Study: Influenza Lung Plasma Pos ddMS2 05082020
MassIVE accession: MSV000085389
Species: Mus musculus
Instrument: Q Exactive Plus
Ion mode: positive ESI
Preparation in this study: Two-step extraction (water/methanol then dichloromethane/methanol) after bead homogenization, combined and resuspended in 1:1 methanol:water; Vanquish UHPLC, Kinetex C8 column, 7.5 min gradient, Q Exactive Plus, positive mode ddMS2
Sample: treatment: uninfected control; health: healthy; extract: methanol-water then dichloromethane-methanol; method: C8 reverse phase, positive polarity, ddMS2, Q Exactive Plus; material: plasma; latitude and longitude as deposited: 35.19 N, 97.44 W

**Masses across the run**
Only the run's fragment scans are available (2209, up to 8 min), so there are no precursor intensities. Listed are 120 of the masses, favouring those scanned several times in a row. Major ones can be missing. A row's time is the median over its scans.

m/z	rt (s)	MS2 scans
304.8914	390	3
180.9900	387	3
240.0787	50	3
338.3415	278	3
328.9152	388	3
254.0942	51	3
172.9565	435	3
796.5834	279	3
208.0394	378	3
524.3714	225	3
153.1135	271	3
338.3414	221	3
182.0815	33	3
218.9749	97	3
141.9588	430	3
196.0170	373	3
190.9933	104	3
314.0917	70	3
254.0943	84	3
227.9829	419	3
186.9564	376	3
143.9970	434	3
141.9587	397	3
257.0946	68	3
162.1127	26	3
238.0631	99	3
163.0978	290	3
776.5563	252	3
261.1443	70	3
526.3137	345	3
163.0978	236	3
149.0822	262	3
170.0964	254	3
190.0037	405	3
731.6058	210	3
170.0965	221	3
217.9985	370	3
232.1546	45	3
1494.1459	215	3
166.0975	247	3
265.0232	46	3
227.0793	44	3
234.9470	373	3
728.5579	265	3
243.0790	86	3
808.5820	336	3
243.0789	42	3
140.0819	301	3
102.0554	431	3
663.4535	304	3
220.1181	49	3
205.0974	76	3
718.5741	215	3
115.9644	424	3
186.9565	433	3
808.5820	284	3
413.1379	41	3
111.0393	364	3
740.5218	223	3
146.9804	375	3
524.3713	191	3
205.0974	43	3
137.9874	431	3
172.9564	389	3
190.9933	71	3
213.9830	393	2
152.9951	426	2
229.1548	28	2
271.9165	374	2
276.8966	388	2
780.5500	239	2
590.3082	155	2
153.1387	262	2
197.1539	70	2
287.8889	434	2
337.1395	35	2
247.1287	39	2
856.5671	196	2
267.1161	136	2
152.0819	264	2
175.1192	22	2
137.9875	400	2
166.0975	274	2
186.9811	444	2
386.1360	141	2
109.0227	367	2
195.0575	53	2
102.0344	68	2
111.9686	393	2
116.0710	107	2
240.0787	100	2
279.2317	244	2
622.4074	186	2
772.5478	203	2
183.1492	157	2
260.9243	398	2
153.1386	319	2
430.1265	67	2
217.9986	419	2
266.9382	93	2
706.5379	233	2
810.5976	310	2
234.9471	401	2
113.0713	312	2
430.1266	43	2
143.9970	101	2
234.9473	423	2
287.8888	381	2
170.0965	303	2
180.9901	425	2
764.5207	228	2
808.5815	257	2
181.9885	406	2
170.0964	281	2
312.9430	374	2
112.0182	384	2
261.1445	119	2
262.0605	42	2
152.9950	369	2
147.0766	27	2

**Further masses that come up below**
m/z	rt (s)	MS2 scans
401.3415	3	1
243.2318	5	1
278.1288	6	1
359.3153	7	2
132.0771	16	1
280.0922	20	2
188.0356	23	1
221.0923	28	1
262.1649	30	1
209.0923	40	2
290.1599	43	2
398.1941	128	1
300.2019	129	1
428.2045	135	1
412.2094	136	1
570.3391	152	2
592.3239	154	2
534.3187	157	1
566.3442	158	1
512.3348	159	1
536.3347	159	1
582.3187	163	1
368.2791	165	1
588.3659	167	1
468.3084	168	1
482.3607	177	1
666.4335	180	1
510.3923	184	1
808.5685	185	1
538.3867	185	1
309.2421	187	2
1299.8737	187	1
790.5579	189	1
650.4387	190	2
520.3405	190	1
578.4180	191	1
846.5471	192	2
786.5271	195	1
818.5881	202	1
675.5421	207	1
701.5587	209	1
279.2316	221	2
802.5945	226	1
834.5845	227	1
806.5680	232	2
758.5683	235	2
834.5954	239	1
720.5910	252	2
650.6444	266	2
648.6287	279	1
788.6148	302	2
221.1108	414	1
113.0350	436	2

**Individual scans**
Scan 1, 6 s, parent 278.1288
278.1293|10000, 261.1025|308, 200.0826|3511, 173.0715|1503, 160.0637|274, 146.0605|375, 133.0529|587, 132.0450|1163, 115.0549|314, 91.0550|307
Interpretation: C17H15N3O, [M+H]+: Coelenteramine or an isomer (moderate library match). Nc1ncc(-c2ccc(O)cc2)nc1Cc1ccccc1. Class: Phenols.
Peaks:
  132.0450 C8H6NO+ (loss of C9H10N2)
  146.0605 C9H8NO+ (loss of C8H8N2)
  173.0715 C10H9N2O+ (loss of C7H7N)
  200.0826 C11H10N3O+ (loss of C6H6)
  278.1293 C17H16N3O+ precursor

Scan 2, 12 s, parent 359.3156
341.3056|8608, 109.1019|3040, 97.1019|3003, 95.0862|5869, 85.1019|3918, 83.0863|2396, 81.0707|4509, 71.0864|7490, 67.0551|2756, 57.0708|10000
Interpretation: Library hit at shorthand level: MG 18:0 | C21H42O4 | [M+H]+. The spectrum gives chain length, not branching or attachment site.
Peaks:
  57.0708 C4H9+
  67.0551 C5H7+
  71.0864 C5H11+
  81.0707 C6H9+
  83.0863 C6H11+
  85.1019 C6H13+
  95.0862 C7H11+
  97.1019 C7H13+
  109.1019 C8H13+
  341.3056 C21H41O3+ (loss of H2O)

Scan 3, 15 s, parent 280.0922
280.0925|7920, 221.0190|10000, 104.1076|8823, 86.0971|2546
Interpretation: [M+Na]+, C8H20NO6P, C[N+](C)(C)CCOP(=O)([O-])OCC(O)CO, Glycero-3-phosphocholine [level 2]. Compound class: Lipids and lipid-like molecules / Glycerophospholipids.
Peaks:
  86.0971 C5H12N+ (loss of C3H8NaO6P)
  104.1076 C5H14NO+ choline
  221.0190 C5H11NaO6P+ (*CCOP(=O)([O-])OCC(O)CO)
  280.0925 C8H20NNaO6P+ precursor

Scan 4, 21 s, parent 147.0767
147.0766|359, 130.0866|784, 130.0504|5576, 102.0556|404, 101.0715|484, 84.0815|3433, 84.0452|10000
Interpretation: Neutral formula C5H10N2O3 ([M+H]+); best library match Glutamine, SMILES C(CC(N)C(=O)O)C(=N)O. Stereochemistry is not determined. Belongs to Organic acids and derivatives > Carboxylic acids and derivatives.
Peaks:
  84.0452 C4H6NO+ (loss of CH5NO2)
  101.0715 C4H9N2O+ (loss of CH2O2)
  102.0556 C4H8NO2+ (loss of CH3NO)
  130.0504 C5H8NO3+ (loss of NH3)
  147.0766 C5H11N2O3+ precursor

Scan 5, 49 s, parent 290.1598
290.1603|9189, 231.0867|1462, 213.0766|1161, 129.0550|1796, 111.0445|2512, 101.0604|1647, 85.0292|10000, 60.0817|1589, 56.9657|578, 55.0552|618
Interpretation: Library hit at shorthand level: CAR 6:1;O2 | C13H23NO6 | [M+H]+.
Peaks:
  55.0552 C4H7+
  60.0817 C3H10N+
  85.0292 C4H5O2+
  101.0604 C5H9O2+ (loss of C8H15NO4)
  111.0445 C6H7O2+ (loss of C7H17NO4)
  129.0550 C6H9O3+ (loss of C7H15NO3)
  213.0766 C10H13O5+
  231.0867 C10H15O6+ (loss of C3H9N)
  290.1603 C13H24NO6+ precursor

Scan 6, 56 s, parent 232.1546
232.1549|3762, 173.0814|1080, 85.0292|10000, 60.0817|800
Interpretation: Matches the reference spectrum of CAR 4:0: C11H22NO4, ion [M]+. Branching and the place of the chain on the backbone are not determined.
Peaks:
  60.0817 C3H10N+ (loss of C8H12O4)
  85.0292 C4H5O2+ (loss of C7H17NO2)
  173.0814 C8H13O4+ (loss of C3H9N)
  232.1549 C11H22NO4+ precursor

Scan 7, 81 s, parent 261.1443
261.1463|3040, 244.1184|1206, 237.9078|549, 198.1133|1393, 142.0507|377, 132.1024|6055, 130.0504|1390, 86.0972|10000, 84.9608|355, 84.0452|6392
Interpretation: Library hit: gamma-Glutamylleucine; C11H20N2O5; [M+H]+; O=C(O)C(N)CCC(=O)NC(CC(C)C)C(=O)O. A positional isomer or stereoisomer could give the same spectrum. Belongs to Organic acids and derivatives / Carboxylic acids and derivatives.
Peaks:
  84.0452 C4H6NO+ (loss of C7H15NO4)
  86.0972 C5H12N+ (loss of C6H9NO5)
  130.0504 C5H8NO3+ (loss of C6H13NO2)
  132.1024 C6H14NO2+ (loss of C5H7NO3)
  142.0507 C6H8NO3+ (loss of C5H13NO2)
  198.1133 C10H16NO3+ (loss of CH5NO2)
  244.1184 C11H18NO5+ (loss of NH3)
  261.1463 C11H21N2O5+ precursor

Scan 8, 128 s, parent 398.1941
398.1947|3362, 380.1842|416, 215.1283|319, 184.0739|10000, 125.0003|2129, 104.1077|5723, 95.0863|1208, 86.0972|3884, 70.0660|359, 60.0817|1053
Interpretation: Tentatively the lipid LPC 8:1;O (C16H32NO8P, [M+H]+). Estimated probability 0.56.
Peaks:
  60.0817 C3H10N+
  86.0972 C5H12N+
  95.0863 C7H11+
  104.1077 C5H14NO+
  125.0003 C2H6O4P+
  184.0739 C5H15NO4P+
  380.1842 C16H31NO7P+ (loss of H2O)
  398.1947 C16H33NO8P+ precursor

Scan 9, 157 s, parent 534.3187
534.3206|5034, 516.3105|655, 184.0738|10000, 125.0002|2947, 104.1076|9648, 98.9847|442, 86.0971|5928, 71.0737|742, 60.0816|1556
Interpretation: Likely the lipid PC 18:2 (C26H48NO8P, [M+H]+). Estimated probability 0.71.
Peaks:
  60.0816 C3H10N+
  86.0971 C5H12N+
  98.9847 H4O4P+
  104.1076 C5H14NO+
  125.0002 C2H6O4P+
  184.0738 C5H15NO4P+
  516.3105 C26H47NO7P+ (loss of H2O)
  534.3206 C26H49NO8P+ precursor

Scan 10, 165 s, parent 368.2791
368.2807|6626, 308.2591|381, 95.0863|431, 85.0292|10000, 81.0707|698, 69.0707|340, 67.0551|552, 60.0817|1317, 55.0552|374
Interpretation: [M+H]+ of CAR 14:2, C21H37NO4 (rule-based lipid annotation). Double-bond position and branching are not determined.
Peaks:
  60.0817 C3H10N+
  67.0551 C5H7+
  81.0707 C6H9+
  85.0292 C4H5O2+
  95.0863 C7H11+
  368.2807 C21H38NO4+ precursor

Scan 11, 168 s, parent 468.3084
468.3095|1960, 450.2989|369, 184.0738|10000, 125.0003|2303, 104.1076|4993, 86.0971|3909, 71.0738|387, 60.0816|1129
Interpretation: Level 3: LPC 14:0 | C22H46NO7P | [M+H]+.
Peaks:
  60.0816 C3H10N+
  86.0971 C5H12N+
  104.1076 C5H14NO+
  125.0003 C2H6O4P+
  184.0738 C5H15NO4P+
  468.3095 C22H47NO7P+ precursor

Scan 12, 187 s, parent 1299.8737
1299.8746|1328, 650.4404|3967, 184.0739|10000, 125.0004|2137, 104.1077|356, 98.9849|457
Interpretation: Tentatively the lipid PC 25:1;O (C33H64NO9P, [2M+H]+). This ion alone may not settle the call. Estimated probability 0.89.
Peaks:
  98.9849 H4O4P+
  125.0004 C2H6O4P+
  184.0739 C5H15NO4P+
  1299.8746 C66H129N2O18P2+ precursor

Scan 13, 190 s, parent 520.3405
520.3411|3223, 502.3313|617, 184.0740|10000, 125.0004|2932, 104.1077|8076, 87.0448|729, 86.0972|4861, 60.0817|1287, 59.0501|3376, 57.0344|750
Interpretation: LPC 18:2, C26H50NO7P, [M+H]+; lysophosphatidylcholine by its class-specific fragments.
Peaks:
  57.0344 C3H5O+
  59.0501 C3H7O+
  60.0817 C3H10N+
  86.0972 C5H12N+
  87.0448 C4H7O2+
  104.1077 C5H14NO+
  125.0004 C2H6O4P+
  184.0740 C5H15NO4P+
  502.3313 C26H49NO6P+ (loss of H2O)
  520.3411 C26H51NO7P+ precursor

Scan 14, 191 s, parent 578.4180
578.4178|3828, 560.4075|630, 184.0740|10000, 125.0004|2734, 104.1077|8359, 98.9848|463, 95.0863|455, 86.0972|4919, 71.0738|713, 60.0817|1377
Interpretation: LPC 22:1, C30H60NO7P, [M+H]+; lysophosphatidylcholine by its class-specific fragments.
Peaks:
  60.0817 C3H10N+
  86.0972 C5H12N+
  95.0863 C7H11+
  98.9848 H4O4P+
  104.1077 C5H14NO+
  125.0004 C2H6O4P+
  184.0740 C5H15NO4P+
  578.4178 C30H61NO7P+ precursor

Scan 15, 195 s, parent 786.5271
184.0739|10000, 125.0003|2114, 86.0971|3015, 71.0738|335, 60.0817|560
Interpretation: Likely the lipid PC 34:4;O2 (C42H76NO10P, [M+H]+). Estimated probability 0.80.
Peaks:
  60.0817 C3H10N+
  86.0971 C5H12N+
  125.0003 C2H6O4P+
  184.0739 C5H15NO4P+

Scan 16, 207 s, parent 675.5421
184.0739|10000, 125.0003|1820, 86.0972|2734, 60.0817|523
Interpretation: [M+H]+ of SM 32:1;O2, C37H75N2O6P (rule-based lipid annotation). Sum composition; the individual chains are not resolved.
Peaks:
  60.0817 C3H10N+
  86.0972 C5H12N+
  125.0003 C2H6O4P+
  184.0739 C5H15NO4P+

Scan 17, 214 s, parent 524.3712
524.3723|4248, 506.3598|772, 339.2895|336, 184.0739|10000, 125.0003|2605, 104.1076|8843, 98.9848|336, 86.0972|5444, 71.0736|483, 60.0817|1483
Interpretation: Fragments are those of a lysophosphatidylcholine. Mass fits LPC 18:0, C26H54NO7P, as [M+H]+.
Peaks:
  60.0817 C3H10N+
  86.0972 C5H12N+
  104.1076 C5H14NO+
  125.0003 C2H6O4P+
  184.0739 C5H15NO4P+
  524.3723 C26H55NO7P+ precursor

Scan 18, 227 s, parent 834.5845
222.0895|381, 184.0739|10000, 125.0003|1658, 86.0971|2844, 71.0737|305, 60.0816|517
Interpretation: Tentatively the lipid PC 36:2;O3 (C44H84NO11P, [M+H]+). Estimated probability 0.53.
Peaks:
  60.0816 C3H10N+
  86.0971 C5H12N+
  125.0003 C2H6O4P+
  184.0739 C5H15NO4P+

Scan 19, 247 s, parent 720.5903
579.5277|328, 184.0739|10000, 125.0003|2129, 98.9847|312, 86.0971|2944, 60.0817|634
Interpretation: ether phosphatidylcholine; PC O-32:0; C40H82NO7P; [M+H]+. Only the total of carbons and double bonds is known.
Peaks:
  60.0817 C3H10N+
  86.0971 C5H12N+
  125.0003 C2H6O4P+
  184.0739 C5H15NO4P+

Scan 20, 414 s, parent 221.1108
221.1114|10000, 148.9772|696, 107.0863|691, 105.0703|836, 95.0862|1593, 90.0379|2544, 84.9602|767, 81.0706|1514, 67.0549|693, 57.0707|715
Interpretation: [M+H]+ of C12H16N2S, probably Xylazine, Cc1cccc(C)c1NC1=NCCCS1. Estimated probability 0.88. Class: Benzene and substituted derivatives.
Candidates for C12H16N2S [M+H]+, with the chance of each:
  0.88 Xylazine, Cc1cccc(C)c1NC1=NCCCS1
  0.12 not listed
Peaks:
  57.0707 C4H9+ (loss of C8H8N2S)
  67.0549 C5H7+ (loss of C7H10N2S)
  81.0706 C6H9+ (loss of C6H8N2S)
  90.0379 C3H8NS+ (loss of C9H9N)
  95.0862 C7H11+ (loss of C5H6N2S)
  105.0703 C8H9+ (*c1c(C)cccc1C)
  107.0863 C8H11+ (*c1c(C)cccc1C)
  221.1114 C12H17N2S+ precursor

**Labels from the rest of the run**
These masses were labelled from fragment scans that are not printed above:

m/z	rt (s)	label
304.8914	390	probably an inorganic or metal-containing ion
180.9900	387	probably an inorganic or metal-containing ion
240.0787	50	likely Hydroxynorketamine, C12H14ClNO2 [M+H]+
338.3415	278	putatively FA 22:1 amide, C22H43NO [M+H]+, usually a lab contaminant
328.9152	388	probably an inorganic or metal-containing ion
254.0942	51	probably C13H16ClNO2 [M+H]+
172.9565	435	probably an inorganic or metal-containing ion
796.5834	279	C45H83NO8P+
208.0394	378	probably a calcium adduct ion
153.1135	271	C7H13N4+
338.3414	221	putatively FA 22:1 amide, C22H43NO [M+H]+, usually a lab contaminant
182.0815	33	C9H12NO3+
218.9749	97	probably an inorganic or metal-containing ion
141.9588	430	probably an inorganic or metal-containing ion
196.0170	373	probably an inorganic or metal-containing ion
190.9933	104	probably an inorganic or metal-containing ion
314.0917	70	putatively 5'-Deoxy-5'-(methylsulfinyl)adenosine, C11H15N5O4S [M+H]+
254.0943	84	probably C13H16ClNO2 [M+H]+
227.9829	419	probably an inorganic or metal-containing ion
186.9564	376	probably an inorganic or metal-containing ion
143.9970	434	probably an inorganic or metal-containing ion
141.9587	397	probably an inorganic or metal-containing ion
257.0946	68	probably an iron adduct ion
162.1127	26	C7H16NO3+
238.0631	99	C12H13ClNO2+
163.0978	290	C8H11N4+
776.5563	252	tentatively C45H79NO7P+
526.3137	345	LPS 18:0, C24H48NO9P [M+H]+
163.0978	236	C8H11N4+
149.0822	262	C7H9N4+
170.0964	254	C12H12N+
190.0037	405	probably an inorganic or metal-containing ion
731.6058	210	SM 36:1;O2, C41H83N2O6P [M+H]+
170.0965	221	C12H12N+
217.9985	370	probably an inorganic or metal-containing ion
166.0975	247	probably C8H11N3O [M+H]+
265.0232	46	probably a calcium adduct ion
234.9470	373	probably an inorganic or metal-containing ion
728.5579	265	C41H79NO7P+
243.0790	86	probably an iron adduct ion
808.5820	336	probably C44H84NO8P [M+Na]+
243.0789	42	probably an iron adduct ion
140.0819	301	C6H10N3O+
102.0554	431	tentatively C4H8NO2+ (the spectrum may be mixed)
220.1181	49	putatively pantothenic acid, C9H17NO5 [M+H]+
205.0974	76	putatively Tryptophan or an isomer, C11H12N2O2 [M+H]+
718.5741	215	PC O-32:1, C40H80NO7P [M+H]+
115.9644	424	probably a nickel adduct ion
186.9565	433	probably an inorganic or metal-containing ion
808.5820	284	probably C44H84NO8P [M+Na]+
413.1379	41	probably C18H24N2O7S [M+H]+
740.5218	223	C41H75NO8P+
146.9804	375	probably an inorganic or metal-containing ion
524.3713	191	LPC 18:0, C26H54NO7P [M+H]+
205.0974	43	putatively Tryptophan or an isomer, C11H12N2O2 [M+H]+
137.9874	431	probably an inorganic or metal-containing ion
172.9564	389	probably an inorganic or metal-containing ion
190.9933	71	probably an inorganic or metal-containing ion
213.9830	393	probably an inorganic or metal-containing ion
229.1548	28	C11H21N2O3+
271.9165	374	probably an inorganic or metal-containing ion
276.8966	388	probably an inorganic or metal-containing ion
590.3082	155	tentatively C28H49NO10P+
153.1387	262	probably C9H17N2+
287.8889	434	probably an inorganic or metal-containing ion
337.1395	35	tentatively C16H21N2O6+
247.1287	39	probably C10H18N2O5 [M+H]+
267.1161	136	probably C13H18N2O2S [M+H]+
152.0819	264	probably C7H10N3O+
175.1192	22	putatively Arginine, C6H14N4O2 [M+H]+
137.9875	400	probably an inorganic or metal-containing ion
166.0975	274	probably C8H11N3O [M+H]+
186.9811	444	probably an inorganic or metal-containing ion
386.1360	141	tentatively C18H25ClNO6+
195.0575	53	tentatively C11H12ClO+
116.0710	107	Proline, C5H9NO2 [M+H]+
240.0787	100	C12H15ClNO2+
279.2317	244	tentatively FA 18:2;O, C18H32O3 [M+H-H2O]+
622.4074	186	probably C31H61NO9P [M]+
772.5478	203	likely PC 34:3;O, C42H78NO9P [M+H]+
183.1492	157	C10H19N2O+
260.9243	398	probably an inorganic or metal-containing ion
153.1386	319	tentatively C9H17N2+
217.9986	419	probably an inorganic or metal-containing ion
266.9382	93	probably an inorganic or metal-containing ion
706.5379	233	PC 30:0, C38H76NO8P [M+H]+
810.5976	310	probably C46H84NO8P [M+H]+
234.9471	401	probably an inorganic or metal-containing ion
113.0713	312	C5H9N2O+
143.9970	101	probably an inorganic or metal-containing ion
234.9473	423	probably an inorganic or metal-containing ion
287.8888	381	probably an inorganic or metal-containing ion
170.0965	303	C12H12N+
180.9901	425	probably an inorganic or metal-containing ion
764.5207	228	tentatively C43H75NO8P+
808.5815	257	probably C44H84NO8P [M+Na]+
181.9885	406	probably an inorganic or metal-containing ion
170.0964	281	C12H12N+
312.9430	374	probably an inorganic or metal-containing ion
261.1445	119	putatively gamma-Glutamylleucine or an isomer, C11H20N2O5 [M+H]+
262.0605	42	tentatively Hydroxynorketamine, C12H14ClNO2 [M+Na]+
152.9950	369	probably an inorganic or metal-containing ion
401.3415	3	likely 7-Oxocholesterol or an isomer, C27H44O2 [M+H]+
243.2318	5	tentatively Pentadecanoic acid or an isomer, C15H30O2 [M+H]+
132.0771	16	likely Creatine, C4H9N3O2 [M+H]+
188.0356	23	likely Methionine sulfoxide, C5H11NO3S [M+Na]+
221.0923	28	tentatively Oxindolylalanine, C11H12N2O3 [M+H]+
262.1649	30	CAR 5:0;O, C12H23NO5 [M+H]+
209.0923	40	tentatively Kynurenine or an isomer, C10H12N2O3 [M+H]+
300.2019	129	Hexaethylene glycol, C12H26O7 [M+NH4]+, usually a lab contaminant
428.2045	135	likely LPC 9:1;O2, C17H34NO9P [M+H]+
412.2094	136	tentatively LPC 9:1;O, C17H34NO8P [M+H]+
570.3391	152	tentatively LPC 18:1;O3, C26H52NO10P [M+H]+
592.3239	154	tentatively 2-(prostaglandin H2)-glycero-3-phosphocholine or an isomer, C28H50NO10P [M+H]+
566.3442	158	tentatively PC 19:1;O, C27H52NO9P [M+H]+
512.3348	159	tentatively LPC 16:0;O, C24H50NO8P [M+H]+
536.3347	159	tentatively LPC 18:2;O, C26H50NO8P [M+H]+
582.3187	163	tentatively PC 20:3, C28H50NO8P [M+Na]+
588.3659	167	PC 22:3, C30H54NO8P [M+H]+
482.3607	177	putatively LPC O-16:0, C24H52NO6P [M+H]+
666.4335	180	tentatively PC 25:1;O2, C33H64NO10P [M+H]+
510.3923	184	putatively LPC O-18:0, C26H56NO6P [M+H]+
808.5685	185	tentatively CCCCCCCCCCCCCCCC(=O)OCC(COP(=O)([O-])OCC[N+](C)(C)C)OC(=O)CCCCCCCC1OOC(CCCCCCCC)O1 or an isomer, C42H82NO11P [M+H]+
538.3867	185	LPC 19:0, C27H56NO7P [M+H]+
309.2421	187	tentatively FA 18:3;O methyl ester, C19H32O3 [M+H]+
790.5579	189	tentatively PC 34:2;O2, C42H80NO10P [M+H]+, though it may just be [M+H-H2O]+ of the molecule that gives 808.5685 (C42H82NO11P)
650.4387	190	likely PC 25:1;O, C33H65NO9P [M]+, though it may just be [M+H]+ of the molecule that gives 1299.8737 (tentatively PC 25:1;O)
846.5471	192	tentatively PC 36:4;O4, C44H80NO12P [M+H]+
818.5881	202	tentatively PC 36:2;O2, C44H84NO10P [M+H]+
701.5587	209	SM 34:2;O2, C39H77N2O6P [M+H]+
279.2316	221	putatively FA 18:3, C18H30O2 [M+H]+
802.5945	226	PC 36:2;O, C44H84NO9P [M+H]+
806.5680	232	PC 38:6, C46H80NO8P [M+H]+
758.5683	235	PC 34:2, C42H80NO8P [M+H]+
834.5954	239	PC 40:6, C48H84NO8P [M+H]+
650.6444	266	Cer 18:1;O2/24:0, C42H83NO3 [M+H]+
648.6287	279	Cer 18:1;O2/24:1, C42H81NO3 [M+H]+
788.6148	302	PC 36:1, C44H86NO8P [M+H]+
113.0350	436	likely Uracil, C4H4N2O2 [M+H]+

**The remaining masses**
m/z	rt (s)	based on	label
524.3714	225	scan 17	LPC 18:0, C26H54NO7P [M+H]+
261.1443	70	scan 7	putatively gamma-Glutamylleucine or an isomer, C11H20N2O5 [M+H]+
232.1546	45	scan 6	putatively CAR 4:0, C11H22NO4 [M]+
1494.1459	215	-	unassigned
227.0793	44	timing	probably [M+Na]+ of the molecule that gives 205.0974 (putatively Tryptophan or an isomer)
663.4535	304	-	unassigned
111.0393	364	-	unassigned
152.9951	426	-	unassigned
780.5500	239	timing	probably [M+Na]+ of the molecule that gives 758.5683 (PC 34:2)
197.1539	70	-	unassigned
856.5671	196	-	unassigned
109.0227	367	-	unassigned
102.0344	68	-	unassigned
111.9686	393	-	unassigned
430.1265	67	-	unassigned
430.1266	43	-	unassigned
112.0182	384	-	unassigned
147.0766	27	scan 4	putatively Glutamine, C5H10N2O3 [M+H]+
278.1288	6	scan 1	tentatively Coelenteramine or an isomer, C17H15N3O [M+H]+
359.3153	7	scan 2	putatively MG 18:0, C21H42O4 [M+H]+
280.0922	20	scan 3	putatively Glycero-3-phosphocholine, C8H20NO6P [M+Na]+
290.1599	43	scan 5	putatively CAR 6:1;O2, C13H23NO6 [M+H]+
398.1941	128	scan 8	tentatively LPC 8:1;O, C16H32NO8P [M+H]+
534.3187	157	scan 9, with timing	likely PC 18:2, C26H48NO8P [M+H]+, though it may just be [M+Na]+ of the molecule that gives 512.3348 (tentatively LPC 16:0;O)
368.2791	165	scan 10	CAR 14:2, C21H37NO4 [M+H]+
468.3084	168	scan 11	LPC 14:0, C22H46NO7P [M+H]+
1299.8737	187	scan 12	tentatively PC 25:1;O, C33H64NO9P [2M+H]+
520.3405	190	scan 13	LPC 18:2, C26H50NO7P [M+H]+
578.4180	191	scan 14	LPC 22:1, C30H60NO7P [M+H]+
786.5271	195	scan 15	likely PC 34:4;O2, C42H76NO10P [M+H]+
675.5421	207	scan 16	SM 32:1;O2, C37H75N2O6P [M+H]+
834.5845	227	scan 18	tentatively PC 36:2;O3, C44H84NO11P [M+H]+
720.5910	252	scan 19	PC O-32:0, C40H82NO7P [M+H]+
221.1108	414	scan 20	likely Xylazine, C12H16N2S [M+H]+

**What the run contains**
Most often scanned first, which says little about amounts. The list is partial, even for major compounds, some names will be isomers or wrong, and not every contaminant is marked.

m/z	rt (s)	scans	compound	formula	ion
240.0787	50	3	likely Hydroxynorketamine	C12H14ClNO2	[M+H]+
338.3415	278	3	putatively FA 22:1 amide, usually a lab contaminant	C22H43NO	[M+H]+
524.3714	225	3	LPC 18:0	C26H54NO7P	[M+H]+
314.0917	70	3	putatively 5'-Deoxy-5'-(methylsulfinyl)adenosine	C11H15N5O4S	[M+H]+
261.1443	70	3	putatively gamma-Glutamylleucine or an isomer	C11H20N2O5	[M+H]+
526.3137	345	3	LPS 18:0	C24H48NO9P	[M+H]+
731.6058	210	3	SM 36:1;O2	C41H83N2O6P	[M+H]+
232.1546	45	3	putatively CAR 4:0	C11H22NO4	[M]+
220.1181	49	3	putatively pantothenic acid	C9H17NO5	[M+H]+
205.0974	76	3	putatively Tryptophan or an isomer	C11H12N2O2	[M+H]+
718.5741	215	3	PC O-32:1	C40H80NO7P	[M+H]+
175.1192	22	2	putatively Arginine	C6H14N4O2	[M+H]+
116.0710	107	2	Proline	C5H9NO2	[M+H]+
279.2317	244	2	tentatively FA 18:2;O	C18H32O3	[M+H-H2O]+
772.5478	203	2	likely PC 34:3;O	C42H78NO9P	[M+H]+
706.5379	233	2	PC 30:0	C38H76NO8P	[M+H]+
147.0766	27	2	putatively Glutamine	C5H10N2O3	[M+H]+
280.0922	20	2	putatively Glycero-3-phosphocholine	C8H20NO6P	[M+Na]+
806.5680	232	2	PC 38:6	C46H80NO8P	[M+H]+
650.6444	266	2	Cer 18:1;O2/24:0	C42H83NO3	[M+H]+
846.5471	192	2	tentatively PC 36:4;O4	C44H80NO12P	[M+H]+
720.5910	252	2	PC O-32:0	C40H82NO7P	[M+H]+
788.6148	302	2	PC 36:1	C44H86NO8P	[M+H]+
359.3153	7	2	putatively MG 18:0	C21H42O4	[M+H]+
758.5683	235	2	PC 34:2	C42H80NO8P	[M+H]+
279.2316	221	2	putatively FA 18:3	C18H30O2	[M+H]+
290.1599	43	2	putatively CAR 6:1;O2	C13H23NO6	[M+H]+
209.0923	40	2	tentatively Kynurenine or an isomer	C10H12N2O3	[M+H]+
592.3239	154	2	tentatively 2-(prostaglandin H2)-glycero-3-phosphocholine or an isomer	C28H50NO10P	[M+H]+
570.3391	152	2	tentatively LPC 18:1;O3	C26H52NO10P	[M+H]+
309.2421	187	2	tentatively FA 18:3;O methyl ester	C19H32O3	[M+H]+
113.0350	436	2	likely Uracil	C4H4N2O2	[M+H]+
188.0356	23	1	likely Methionine sulfoxide	C5H11NO3S	[M+Na]+
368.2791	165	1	CAR 14:2	C21H37NO4	[M+H]+
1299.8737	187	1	tentatively PC 25:1;O	C33H64NO9P	[2M+H]+
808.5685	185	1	tentatively CCCCCCCCCCCCCCCC(=O)OCC(COP(=O)([O-])OCC[N+](C)(C)C)OC(=O)CCCCCCCC1OOC(CCCCCCCC)O1 or an isomer	C42H82NO11P	[M+H]+
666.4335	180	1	tentatively PC 25:1;O2	C33H64NO10P	[M+H]+
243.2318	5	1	tentatively Pentadecanoic acid or an isomer	C15H30O2	[M+H]+
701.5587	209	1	SM 34:2;O2	C39H77N2O6P	[M+H]+
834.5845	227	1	tentatively PC 36:2;O3	C44H84NO11P	[M+H]+
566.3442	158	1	tentatively PC 19:1;O	C27H52NO9P	[M+H]+
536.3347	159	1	tentatively LPC 18:2;O	C26H50NO8P	[M+H]+
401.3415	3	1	likely 7-Oxocholesterol or an isomer	C27H44O2	[M+H]+
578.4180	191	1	LPC 22:1	C30H60NO7P	[M+H]+
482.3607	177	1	putatively LPC O-16:0	C24H52NO6P	[M+H]+
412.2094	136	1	tentatively LPC 9:1;O	C17H34NO8P	[M+H]+
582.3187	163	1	tentatively PC 20:3	C28H50NO8P	[M+Na]+
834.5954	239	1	PC 40:6	C48H84NO8P	[M+H]+
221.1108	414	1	likely Xylazine	C12H16N2S	[M+H]+
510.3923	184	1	putatively LPC O-18:0	C26H56NO6P	[M+H]+
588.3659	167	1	PC 22:3	C30H54NO8P	[M+H]+
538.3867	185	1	LPC 19:0	C27H56NO7P	[M+H]+
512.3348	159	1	tentatively LPC 16:0;O	C24H50NO8P	[M+H]+
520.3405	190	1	LPC 18:2	C26H50NO7P	[M+H]+
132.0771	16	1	likely Creatine	C4H9N3O2	[M+H]+
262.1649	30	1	CAR 5:0;O	C12H23NO5	[M+H]+
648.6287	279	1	Cer 18:1;O2/24:1	C42H81NO3	[M+H]+
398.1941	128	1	tentatively LPC 8:1;O	C16H32NO8P	[M+H]+
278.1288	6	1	tentatively Coelenteramine or an isomer	C17H15N3O	[M+H]+
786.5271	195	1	likely PC 34:4;O2	C42H76NO10P	[M+H]+
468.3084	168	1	LPC 14:0	C22H46NO7P	[M+H]+
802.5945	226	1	PC 36:2;O	C44H84NO9P	[M+H]+
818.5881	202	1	tentatively PC 36:2;O2	C44H84NO10P	[M+H]+
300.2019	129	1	Hexaethylene glycol, usually a lab contaminant	C12H26O7	[M+NH4]+
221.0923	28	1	tentatively Oxindolylalanine	C11H12N2O3	[M+H]+
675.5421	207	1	SM 32:1;O2	C37H75N2O6P	[M+H]+
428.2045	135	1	likely LPC 9:1;O2	C17H34NO9P	[M+H]+